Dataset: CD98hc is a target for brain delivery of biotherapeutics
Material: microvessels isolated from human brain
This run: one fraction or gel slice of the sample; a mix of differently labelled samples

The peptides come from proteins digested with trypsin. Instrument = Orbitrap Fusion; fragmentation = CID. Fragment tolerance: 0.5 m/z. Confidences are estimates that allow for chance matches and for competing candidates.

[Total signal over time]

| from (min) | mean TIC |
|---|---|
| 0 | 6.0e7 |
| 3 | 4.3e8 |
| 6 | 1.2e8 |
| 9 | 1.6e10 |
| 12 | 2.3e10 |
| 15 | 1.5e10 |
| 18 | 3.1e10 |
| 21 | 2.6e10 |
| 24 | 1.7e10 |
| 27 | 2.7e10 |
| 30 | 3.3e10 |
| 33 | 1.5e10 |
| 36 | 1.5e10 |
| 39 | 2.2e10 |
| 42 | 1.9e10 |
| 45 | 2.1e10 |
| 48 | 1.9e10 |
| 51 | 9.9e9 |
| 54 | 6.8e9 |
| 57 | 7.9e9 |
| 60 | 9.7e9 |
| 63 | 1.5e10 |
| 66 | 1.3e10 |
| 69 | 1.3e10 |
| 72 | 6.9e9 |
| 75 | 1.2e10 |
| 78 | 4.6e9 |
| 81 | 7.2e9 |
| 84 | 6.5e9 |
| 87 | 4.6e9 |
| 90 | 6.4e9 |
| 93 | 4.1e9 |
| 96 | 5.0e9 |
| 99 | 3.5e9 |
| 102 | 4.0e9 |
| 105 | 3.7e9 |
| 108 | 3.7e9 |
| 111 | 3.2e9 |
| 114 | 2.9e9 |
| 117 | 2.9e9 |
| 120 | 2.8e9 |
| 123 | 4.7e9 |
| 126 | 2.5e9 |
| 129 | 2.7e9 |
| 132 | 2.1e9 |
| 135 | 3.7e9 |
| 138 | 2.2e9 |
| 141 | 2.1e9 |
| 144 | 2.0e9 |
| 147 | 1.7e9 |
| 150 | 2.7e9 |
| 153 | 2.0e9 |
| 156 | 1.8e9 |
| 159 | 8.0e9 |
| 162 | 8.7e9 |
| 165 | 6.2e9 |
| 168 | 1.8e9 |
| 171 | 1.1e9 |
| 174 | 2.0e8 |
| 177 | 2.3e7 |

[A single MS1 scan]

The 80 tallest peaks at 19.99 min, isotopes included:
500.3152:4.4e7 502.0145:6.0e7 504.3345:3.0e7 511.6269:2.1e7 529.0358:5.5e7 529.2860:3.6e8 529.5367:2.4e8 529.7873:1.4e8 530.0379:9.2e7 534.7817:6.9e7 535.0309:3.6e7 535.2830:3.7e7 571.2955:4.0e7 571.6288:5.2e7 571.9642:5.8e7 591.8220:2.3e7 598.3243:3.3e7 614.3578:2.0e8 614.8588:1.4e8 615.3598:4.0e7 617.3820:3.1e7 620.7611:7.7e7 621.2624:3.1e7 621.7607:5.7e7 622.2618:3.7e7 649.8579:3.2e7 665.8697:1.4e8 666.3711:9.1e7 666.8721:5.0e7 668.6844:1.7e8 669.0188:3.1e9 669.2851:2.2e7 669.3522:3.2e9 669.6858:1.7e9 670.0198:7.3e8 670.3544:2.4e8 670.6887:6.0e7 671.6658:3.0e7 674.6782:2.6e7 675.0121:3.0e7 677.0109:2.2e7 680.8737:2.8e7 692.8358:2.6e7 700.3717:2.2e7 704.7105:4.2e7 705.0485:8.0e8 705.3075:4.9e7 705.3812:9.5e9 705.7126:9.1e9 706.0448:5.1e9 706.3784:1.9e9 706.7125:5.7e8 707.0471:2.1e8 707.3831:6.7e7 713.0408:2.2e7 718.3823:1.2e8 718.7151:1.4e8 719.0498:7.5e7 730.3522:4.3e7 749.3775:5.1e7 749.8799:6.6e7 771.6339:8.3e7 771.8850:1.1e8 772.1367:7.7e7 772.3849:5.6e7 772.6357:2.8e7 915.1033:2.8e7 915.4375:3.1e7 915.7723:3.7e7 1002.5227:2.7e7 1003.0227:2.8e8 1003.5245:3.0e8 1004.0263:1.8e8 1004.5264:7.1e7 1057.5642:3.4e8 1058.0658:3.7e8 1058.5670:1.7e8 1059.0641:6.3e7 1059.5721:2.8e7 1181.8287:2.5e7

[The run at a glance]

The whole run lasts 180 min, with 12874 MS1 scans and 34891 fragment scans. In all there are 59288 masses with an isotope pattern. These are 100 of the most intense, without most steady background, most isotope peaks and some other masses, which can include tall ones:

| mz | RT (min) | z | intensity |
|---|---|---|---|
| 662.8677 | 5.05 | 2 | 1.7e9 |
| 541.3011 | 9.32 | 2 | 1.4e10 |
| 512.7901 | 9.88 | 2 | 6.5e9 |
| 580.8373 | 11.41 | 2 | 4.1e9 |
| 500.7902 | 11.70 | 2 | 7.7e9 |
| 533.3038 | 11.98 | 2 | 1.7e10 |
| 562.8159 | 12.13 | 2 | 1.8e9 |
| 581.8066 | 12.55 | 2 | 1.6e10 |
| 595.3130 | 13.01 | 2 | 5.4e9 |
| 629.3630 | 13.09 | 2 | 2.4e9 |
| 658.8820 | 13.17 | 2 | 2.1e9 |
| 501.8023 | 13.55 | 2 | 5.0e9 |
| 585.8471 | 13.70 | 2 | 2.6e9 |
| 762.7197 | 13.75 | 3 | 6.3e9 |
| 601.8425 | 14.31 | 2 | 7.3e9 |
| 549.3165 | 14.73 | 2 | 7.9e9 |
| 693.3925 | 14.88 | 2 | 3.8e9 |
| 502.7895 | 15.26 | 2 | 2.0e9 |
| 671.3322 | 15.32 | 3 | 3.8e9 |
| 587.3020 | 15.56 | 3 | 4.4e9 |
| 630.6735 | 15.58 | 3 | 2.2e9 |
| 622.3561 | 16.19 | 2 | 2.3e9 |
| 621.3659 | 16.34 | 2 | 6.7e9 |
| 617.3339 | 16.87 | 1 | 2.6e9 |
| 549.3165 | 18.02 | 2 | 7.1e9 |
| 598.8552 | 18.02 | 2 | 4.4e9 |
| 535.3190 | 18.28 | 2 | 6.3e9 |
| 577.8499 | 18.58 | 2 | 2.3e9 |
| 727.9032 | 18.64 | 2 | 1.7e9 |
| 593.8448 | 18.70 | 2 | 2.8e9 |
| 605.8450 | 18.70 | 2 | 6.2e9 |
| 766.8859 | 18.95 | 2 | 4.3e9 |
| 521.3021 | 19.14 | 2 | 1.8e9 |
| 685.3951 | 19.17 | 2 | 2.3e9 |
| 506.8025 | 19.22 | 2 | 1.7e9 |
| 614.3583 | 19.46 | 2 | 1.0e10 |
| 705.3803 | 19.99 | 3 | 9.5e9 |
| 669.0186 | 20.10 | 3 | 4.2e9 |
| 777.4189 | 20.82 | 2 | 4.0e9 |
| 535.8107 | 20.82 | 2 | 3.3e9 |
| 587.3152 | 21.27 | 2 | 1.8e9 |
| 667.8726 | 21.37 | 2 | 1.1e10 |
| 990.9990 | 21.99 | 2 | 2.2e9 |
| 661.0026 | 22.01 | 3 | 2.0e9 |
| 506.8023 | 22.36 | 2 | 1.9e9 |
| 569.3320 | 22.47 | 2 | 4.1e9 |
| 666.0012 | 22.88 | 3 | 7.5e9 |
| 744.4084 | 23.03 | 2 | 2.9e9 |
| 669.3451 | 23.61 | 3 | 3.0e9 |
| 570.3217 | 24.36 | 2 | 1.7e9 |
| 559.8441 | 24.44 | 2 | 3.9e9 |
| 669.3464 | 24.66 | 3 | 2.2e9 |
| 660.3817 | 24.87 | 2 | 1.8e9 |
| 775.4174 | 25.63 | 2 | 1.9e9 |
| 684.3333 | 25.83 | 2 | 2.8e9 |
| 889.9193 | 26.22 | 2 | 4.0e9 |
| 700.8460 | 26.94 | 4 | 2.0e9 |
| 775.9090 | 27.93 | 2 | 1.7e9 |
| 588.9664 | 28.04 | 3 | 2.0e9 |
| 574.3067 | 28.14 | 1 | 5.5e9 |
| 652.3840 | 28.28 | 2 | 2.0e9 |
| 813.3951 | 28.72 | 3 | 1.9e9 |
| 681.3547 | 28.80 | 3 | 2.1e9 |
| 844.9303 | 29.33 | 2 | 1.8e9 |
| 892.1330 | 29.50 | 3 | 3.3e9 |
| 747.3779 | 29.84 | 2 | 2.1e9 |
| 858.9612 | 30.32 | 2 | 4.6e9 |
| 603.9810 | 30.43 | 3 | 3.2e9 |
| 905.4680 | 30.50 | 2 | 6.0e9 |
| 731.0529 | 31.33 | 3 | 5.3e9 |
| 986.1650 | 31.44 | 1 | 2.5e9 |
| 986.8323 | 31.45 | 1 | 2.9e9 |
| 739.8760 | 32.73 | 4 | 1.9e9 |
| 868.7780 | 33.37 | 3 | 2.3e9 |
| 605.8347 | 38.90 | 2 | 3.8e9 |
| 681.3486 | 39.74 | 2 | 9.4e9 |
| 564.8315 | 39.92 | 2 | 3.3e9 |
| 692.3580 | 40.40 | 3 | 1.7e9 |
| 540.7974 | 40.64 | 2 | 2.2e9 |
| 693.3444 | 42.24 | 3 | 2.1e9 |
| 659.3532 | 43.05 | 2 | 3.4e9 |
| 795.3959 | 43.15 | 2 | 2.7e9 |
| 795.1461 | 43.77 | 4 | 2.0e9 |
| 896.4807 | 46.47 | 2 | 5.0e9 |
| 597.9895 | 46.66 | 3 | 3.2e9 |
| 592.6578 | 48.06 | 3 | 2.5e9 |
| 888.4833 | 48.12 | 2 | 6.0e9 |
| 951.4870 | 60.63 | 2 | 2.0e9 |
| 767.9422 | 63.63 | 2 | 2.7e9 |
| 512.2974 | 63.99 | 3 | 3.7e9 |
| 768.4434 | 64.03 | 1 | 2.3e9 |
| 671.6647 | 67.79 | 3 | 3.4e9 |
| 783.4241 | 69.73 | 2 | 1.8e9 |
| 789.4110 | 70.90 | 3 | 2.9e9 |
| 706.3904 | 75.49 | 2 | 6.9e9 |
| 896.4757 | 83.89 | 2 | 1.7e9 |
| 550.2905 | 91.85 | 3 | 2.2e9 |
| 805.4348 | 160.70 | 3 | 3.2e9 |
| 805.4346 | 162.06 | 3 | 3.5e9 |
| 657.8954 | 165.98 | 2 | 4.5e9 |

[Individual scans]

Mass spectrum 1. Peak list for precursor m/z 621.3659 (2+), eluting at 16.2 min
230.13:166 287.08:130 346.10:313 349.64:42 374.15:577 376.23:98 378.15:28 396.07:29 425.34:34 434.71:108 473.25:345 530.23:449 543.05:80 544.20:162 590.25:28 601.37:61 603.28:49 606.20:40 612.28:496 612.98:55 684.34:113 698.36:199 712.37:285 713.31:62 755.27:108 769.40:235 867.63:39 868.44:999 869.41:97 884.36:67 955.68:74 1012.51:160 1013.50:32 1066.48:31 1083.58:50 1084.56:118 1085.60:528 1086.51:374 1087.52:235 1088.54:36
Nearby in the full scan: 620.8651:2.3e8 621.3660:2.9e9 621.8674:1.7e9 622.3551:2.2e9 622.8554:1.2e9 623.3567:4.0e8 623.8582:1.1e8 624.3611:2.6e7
Putative IDs:
  (+229.16)-GSP(+15.99)GPAGPK(+229.16) (very likely, 90%)
Source protein: Collagen alpha-1(I) chain (COL1A1, P02452)
Peak assignments:
868.44 y7
374.15 b2
612.28 p-H2O++
530.23 y3
473.25 y2
346.10 a2
712.37 b6
769.40 b7
698.36 y5
544.20 b4
287.08 b1
684.34 a6
755.27 y6
434.71 y7++
376.23 y1
869.41 y7 M+1
713.31 b6 M+1
601.37 y4
349.64 y5++
378.15 y6++

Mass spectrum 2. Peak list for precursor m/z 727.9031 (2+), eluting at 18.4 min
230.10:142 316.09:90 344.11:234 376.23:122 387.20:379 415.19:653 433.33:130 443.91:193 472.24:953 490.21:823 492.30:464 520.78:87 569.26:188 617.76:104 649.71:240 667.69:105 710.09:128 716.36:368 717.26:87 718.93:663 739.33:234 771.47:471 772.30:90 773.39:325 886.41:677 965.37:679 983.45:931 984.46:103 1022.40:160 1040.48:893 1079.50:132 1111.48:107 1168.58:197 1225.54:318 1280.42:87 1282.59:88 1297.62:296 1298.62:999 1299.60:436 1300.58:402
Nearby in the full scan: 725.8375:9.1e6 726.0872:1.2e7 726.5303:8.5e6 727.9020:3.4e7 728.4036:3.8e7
Putative IDs:
  (+229.16)-GGAGPP(+15.99)GPEGGK(+229.16) (very likely, 90%)
Source protein: Collagen alpha-1(III) chain (COL3A1, P02461)
Peak assignments:
472.24 b4
983.45 y8
1040.48 y9
490.21 y3
965.37 b9
886.41 y7
718.93 p-H2O++
415.19 b3
492.30 y8++
387.20 a3
716.36 y5
773.39 y6
739.33 b7
344.11 b2
1168.58 y11
443.91 y7++
569.26 b5
1022.40 b10
1079.50 b11
433.33 y2
376.23 y1
1111.48 y10
984.46 y8 M+1
316.09 a2
520.78 y9++
717.26 y5 M+1

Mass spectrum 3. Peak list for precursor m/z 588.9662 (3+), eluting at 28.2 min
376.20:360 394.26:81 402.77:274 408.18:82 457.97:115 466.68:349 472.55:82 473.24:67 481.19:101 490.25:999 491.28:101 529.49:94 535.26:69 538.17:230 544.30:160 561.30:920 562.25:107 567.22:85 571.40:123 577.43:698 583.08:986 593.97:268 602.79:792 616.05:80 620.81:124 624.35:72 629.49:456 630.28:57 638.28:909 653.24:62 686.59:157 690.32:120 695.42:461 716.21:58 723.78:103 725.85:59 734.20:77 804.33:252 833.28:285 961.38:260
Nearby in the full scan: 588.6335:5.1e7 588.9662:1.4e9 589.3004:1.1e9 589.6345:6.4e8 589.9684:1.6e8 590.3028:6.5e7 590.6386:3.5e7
Putative IDs:
  AHYGGFTVQNEANK(+229.16) (near certain, 99%)
Source protein: Fibrinogen beta chain (FGB, P02675)
Peak assignments:
490.25 y2
583.08 p-H2O+++
561.30 y3
638.28 b12++
602.79 b11++
695.42 b13++
376.20 y1
466.68 y6++
833.28 b8
402.77 y5++
961.38 b9
804.33 y5
538.17 b10++
544.30 y3-NH3
690.32 y4
562.25 y3 M+1
481.19 b9++
491.28 y2 M+1
567.22 y8++
408.18 b8-H2O++
734.20 b7
473.24 y2-NH3
716.21 b7-H2O

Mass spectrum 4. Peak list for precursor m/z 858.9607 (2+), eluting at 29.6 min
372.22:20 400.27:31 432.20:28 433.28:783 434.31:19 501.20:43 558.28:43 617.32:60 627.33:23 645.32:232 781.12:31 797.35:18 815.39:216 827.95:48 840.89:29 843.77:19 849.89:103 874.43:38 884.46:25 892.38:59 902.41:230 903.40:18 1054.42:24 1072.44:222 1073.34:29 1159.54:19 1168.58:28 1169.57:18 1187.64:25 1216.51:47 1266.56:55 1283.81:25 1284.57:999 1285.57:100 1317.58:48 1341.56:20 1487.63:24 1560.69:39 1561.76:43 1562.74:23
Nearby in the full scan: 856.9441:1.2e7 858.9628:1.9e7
Putative IDs:
  (+229.16)-ETPSQENGPTAK(+229.16) (very likely, 90%)
Source protein: Protein phosphatase 1G (PPM1G, O15355)
Peak assignments:
645.32 y4
1072.44 b8
849.89 p-H2O++
1073.34 b8 M+1
432.20 a2
884.46 b6-NH3
1054.42 b8-H2O

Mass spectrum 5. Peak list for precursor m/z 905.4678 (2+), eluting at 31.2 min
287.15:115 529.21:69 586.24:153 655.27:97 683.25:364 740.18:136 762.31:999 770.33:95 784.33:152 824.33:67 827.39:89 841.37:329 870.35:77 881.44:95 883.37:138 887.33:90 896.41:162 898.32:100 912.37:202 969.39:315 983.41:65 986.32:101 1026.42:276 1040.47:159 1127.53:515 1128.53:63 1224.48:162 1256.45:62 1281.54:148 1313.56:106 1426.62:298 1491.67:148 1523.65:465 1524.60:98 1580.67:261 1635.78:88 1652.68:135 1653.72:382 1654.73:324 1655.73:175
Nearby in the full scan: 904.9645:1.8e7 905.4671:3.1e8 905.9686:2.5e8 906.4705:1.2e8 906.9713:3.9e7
Putative IDs:
  (+229.16)-GPP(+15.99)GESGAAGPTGPIGSR (very likely, 90%)
Source protein: Collagen alpha-2(I) chain (COL1A2, P08123)
Peak assignments:
762.31 y17++
1127.53 y13
1523.65 y17
683.25 b5
841.37 y9
969.39 b9
1426.62 y16
1026.42 b10
912.37 y10
896.41 p-H2O++
1224.48 b12
1040.47 y12
586.24 y6
784.33 y8
1281.54 b13
1491.67 b15
287.15 b1
1313.56 y15
898.32 b8
1524.60 y17 M+1
655.27 a5
770.33 b6
827.39 b7
1635.78 b17
870.35 a8
529.21 y5
824.33 y9-NH3
983.41 y11
1128.53 y13 M+1
1256.45 y14

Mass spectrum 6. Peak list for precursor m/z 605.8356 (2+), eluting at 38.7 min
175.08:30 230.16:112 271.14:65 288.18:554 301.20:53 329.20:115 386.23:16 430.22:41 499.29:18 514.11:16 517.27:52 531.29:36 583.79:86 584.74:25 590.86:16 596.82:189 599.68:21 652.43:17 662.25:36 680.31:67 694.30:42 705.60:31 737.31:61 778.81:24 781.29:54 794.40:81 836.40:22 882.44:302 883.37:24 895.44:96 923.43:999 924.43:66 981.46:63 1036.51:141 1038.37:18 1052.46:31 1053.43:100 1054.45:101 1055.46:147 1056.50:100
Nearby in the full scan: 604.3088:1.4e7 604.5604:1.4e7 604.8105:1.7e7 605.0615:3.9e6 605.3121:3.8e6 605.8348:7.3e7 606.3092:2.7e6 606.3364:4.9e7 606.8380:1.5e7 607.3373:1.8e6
Putative IDs:
  (+229.16)-VTSYGGELR (near certain, 99%)
Source protein: Basement membrane-specific heparan sulfate proteoglycan core protein (HSPG2, P98160)
Peak assignments:
923.43 b7
288.18 y2
882.44 y8
596.82 p-H2O++
1036.51 b8
329.20 b1
895.44 a7
794.40 b6
680.31 b4
924.43 b7 M+1
271.14 y2-NH3
737.31 b5
781.29 y7
301.20 a1
517.27 b3
694.30 y6
430.22 b2
531.29 y5
662.25 b4-H2O
175.08 y1
883.37 y8 M+1
499.29 b3-H2O

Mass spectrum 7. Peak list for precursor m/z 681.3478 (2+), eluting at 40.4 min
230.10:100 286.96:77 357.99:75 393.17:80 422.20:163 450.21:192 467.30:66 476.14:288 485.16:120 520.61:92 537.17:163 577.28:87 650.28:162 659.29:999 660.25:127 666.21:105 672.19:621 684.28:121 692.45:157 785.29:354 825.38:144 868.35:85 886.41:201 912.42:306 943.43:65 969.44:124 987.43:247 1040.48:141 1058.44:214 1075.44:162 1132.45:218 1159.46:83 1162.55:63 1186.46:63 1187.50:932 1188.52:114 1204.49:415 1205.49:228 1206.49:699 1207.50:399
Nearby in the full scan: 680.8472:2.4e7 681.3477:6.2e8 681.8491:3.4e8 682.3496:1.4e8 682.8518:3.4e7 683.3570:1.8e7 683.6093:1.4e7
Putative IDs:
  (+229.16)-GYSFTTTAER (near certain, 99%)
Source protein: Actin, cytoplasmic 2 (ACTG1, P63261) (or a close relative)
Peak assignments:
1187.50 b9
672.19 p-H2O++
785.29 b5
912.42 y8
476.14 y4
987.43 b7
1058.44 b8
886.41 b6
450.21 b2
422.20 a2
537.17 b3
1075.44 y9
825.38 y7
1040.48 b8-H2O
969.44 b7-H2O
684.28 b4
1188.52 b9 M+1
666.21 b4-H2O
577.28 y5
868.35 b6-H2O
357.99 y3-NH3

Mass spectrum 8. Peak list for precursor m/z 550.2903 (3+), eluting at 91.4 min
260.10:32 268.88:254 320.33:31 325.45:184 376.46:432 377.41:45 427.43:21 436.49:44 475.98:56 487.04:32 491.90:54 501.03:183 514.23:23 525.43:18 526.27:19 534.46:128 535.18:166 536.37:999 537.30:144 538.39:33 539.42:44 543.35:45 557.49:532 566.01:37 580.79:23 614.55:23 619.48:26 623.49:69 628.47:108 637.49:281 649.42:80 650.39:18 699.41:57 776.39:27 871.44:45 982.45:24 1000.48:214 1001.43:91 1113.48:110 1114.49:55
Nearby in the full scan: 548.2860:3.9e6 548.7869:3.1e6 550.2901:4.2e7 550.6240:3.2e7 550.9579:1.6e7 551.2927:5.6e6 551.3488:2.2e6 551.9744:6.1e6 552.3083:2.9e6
Putative IDs:
  SLHTLFGDELC(+57.02)K(+229.16) (likely, 80%)
Source protein: Albumin (ALB, P02769, Bos taurus), a common contaminant, if the peptide is right
Peak assignments:
536.37 y2
557.49 b10++
376.46 y1
637.49 b11++
268.88 y2++
1000.48 b9
325.45 y3++
501.03 b9++
537.30 y2 M+1
534.46 b5-H2O
1113.48 b10
628.47 b11-H2O++
1001.43 b9 M+1
649.42 y3
699.41 b6
475.98 y6++
1114.49 b10 M+1
491.90 b9-H2O++
871.44 b8
377.41 y1 M+1
436.49 b8++
982.45 b9-H2O
427.43 b8-H2O++
650.39 y3 M+1

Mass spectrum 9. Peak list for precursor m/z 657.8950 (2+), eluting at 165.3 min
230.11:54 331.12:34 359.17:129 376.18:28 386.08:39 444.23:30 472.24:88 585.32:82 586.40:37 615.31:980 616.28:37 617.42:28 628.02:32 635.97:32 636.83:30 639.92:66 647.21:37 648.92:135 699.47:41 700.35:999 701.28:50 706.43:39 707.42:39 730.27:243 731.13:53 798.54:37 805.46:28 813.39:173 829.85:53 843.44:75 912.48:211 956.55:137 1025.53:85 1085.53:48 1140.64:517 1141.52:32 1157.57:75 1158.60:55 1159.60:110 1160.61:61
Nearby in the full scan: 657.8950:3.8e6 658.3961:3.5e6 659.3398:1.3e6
Putative IDs:
  (+229.16)-EIIDLVLDR (near certain, 99%)
Source protein: Tubulin alpha-1A chain (TUBA1A, Q71U36) (or a close relative)
Peak assignments:
700.35 b4
615.31 y5
1140.64 b8
730.27 y6
912.48 b6
813.39 b5
956.55 y8
648.92 p-H2O++
359.17 b1
472.24 b2
1025.53 b7
585.32 b3
843.44 y7
731.13 y6 M+1
701.28 b4 M+1
386.08 y3-NH3
586.40 b3 M+1
616.28 y5 M+1
331.12 a1
1141.52 b8 M+1
444.23 a2

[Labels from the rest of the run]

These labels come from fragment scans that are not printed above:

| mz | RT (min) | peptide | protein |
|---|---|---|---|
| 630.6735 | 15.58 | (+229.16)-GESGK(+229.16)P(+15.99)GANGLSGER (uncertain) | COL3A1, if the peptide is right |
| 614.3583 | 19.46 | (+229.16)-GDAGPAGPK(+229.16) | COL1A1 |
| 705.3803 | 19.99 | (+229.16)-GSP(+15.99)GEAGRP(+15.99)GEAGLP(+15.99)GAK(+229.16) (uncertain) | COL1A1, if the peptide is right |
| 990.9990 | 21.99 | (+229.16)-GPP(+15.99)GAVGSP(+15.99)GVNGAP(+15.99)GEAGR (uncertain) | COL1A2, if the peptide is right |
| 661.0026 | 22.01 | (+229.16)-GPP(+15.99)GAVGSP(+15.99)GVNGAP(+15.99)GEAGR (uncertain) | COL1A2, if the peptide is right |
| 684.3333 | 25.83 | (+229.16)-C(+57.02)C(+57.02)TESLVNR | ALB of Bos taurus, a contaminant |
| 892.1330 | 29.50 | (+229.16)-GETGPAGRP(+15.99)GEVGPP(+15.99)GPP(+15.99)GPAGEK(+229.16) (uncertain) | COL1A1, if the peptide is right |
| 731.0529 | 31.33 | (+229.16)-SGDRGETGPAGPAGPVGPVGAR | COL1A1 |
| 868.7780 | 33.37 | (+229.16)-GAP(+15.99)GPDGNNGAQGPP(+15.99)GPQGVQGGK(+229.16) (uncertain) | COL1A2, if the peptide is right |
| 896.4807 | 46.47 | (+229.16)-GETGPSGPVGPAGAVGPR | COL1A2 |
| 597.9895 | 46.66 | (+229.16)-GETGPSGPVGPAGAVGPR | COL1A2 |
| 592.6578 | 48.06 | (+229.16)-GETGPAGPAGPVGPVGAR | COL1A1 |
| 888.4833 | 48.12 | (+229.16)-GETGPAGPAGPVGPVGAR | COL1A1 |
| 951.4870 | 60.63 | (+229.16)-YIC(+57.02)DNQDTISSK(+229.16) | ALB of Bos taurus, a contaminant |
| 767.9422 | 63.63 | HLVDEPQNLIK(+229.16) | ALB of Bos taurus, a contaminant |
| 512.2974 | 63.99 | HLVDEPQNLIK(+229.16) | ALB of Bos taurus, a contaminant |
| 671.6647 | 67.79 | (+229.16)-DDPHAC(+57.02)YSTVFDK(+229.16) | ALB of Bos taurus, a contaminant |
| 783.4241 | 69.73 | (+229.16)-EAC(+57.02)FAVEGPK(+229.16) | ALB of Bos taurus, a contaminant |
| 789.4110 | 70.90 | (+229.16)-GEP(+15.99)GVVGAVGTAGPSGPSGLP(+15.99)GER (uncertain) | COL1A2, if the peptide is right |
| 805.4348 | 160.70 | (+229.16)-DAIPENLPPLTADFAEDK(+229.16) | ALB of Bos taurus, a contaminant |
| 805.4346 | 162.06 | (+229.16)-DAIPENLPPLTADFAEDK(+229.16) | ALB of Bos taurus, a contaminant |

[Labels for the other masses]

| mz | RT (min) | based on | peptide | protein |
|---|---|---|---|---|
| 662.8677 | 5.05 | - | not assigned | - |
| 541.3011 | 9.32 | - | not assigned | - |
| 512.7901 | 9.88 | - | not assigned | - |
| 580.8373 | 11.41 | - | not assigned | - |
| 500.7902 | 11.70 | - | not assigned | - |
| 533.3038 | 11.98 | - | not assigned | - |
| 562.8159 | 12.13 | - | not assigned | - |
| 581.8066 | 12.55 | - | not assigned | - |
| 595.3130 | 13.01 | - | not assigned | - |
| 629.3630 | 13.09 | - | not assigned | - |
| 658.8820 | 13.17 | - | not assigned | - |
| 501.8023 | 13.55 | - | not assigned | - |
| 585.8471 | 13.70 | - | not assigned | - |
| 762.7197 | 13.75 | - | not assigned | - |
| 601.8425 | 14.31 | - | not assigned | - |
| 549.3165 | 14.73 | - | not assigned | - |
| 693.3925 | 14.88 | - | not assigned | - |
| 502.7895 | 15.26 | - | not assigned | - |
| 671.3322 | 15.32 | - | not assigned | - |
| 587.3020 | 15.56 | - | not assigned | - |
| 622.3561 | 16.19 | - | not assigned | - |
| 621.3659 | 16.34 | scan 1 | (+229.16)-GSP(+15.99)GPAGPK(+229.16) | COL1A1 |
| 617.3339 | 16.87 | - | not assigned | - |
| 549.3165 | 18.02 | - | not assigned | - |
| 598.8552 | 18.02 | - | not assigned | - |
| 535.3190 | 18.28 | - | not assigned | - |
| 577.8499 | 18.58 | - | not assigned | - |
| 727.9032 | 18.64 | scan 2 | (+229.16)-GGAGPP(+15.99)GPEGGK(+229.16) | COL3A1 |
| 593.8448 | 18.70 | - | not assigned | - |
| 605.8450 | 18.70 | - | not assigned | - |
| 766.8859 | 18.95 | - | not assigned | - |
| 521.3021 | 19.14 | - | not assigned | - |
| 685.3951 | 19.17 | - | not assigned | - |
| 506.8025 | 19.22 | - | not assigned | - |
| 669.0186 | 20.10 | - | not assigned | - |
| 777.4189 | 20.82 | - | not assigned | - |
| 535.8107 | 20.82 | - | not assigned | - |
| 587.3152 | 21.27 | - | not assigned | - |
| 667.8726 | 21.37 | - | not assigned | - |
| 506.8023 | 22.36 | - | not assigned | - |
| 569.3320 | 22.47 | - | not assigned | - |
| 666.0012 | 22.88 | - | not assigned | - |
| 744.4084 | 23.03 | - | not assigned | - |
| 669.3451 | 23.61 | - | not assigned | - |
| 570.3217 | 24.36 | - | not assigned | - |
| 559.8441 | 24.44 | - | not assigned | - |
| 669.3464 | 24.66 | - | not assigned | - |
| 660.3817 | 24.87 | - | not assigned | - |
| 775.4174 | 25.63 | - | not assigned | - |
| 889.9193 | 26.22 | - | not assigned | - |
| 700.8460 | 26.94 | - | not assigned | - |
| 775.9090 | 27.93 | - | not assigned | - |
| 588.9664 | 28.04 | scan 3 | AHYGGFTVQNEANK(+229.16) | FGB |
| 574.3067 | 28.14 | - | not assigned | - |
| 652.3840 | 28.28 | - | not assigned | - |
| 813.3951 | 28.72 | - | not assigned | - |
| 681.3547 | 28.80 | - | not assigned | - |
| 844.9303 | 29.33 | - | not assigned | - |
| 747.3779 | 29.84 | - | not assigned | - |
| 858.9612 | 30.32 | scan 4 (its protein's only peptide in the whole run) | (+229.16)-ETPSQENGPTAK(+229.16) | PPM1G (rests on one peptide) |
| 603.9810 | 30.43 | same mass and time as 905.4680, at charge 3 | (+229.16)-GPP(+15.99)GESGAAGPTGPIGSR | COL1A2 |
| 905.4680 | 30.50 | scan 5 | (+229.16)-GPP(+15.99)GESGAAGPTGPIGSR | COL1A2 |
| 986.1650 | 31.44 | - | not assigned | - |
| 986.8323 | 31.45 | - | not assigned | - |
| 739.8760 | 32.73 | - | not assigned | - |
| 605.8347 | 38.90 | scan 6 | (+229.16)-VTSYGGELR | HSPG2 |
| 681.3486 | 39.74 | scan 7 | (+229.16)-GYSFTTTAER | ACTG1 (or a close relative) |
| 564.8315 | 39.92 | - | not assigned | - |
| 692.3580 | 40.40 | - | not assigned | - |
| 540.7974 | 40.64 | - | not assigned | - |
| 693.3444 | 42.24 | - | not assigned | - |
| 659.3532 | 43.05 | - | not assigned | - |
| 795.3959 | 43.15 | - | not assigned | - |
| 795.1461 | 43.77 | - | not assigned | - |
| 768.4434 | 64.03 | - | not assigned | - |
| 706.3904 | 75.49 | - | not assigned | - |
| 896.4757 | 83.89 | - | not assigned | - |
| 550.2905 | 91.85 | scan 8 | SLHTLFGDELC(+57.02)K(+229.16) (uncertain) | ALB of Bos taurus, a contaminant, if the peptide is right |
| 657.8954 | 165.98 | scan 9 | (+229.16)-EIIDLVLDR | TUBA1A (or a close relative) |

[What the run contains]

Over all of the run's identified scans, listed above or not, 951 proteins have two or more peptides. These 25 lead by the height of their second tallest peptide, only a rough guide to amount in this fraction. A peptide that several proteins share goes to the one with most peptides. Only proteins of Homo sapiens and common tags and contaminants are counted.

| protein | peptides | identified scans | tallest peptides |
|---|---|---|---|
| Collagen alpha-1(I) chain (COL1A1, P02452) | 30 | 104 | 1.0e10 9.5e9 6.7e9 |
| Collagen alpha-2(I) chain (COL1A2, P08123) | 25 | 80 | 6.0e9 5.0e9 2.9e9 |
| Albumin (ALB, P02769, Bos taurus), a common contaminant | 48 | 183 | 6.4e9 3.7e9 3.5e9 |
| Collagen alpha-1(III) chain (COL3A1, P02461) | 17 | 45 | 2.2e9 1.7e9 1.0e9 |
| Actin, cytoplasmic 2 (ACTG1, P63261) | 23 | 94 | 9.4e9 1.6e9 4.3e8 |
| Basement membrane-specific heparan sulfate proteoglycan core protein (HSPG2, P98160) | 104 | 189 | 3.8e9 7.5e8 6.9e8 |
| Tubulin alpha-1A chain (TUBA1A, Q71U36) (or a close relative) | 13 | 146 | 4.5e9 7.5e8 3.2e8 |
| Collagen alpha-2(IV) chain (COL4A2, P08572) | 20 | 57 | 1.5e9 6.2e8 6.1e8 |
| Myelin basic protein (MBP, P02686) | 5 | 16 | 3.5e9 6.2e8 2.2e8 |
| Myosin-9 (MYH9, P35579) | 43 | 99 | 1.3e9 5.7e8 2.8e8 |
| Nidogen-2 (NID2, Q14112) | 19 | 45 | 1.0e9 5.4e8 2.7e8 |
| Fibrinogen beta chain (FGB, P02675) | 20 | 47 | 2.0e9 5.2e8 9.7e7 |
| Tubulin beta chain (TUBB, P07437) | 25 | 60 | 5.6e8 4.9e8 3.3e8 |
| Glial fibrillary acidic protein (GFAP, P14136) | 17 | 30 | 1.2e9 4.5e8 2.9e8 |
| Fibrillin-1 (FBN1, P35555) | 50 | 96 | 1.5e9 4.4e8 2.8e8 |
| 2',3'-cyclic-nucleotide 3'-phosphodiesterase (CNP, P09543) | 9 | 14 | 4.8e8 4.2e8 2.1e8 |
| Collagen alpha-1(IV) chain (COL4A1, P02462) | 12 | 23 | 2.4e9 3.8e8 2.8e8 |
| Fibronectin (FN1, P02751) | 35 | 50 | 4.0e8 3.6e8 3.6e8 |
| Laminin subunit beta-2 (LAMB2, P55268) | 45 | 69 | 7.3e8 3.4e8 3.4e8 |
| Collagen alpha-3(VI) chain (COL6A3, P12111) | 39 | 97 | 9.2e8 3.0e8 2.8e8 |
| Laminin subunit alpha-5 (LAMA5, O15230) | 59 | 103 | 2.8e8 2.8e8 1.7e8 |
| Fibrinogen gamma chain (FGG, P02679) | 21 | 44 | 3.8e8 2.8e8 1.8e8 |
| Heterogeneous nuclear ribonucleoproteins A2/B1 (HNRNPA2B1, P22626) | 10 | 14 | 3.3e8 2.7e8 1.6e8 |
| Fibrinogen alpha chain (FGA, P02671) | 15 | 45 | 3.5e8 2.6e8 1.8e8 |
| Laminin subunit gamma-1 (LAMC1, P11047) | 50 | 106 | 6.0e8 2.5e8 1.2e8 |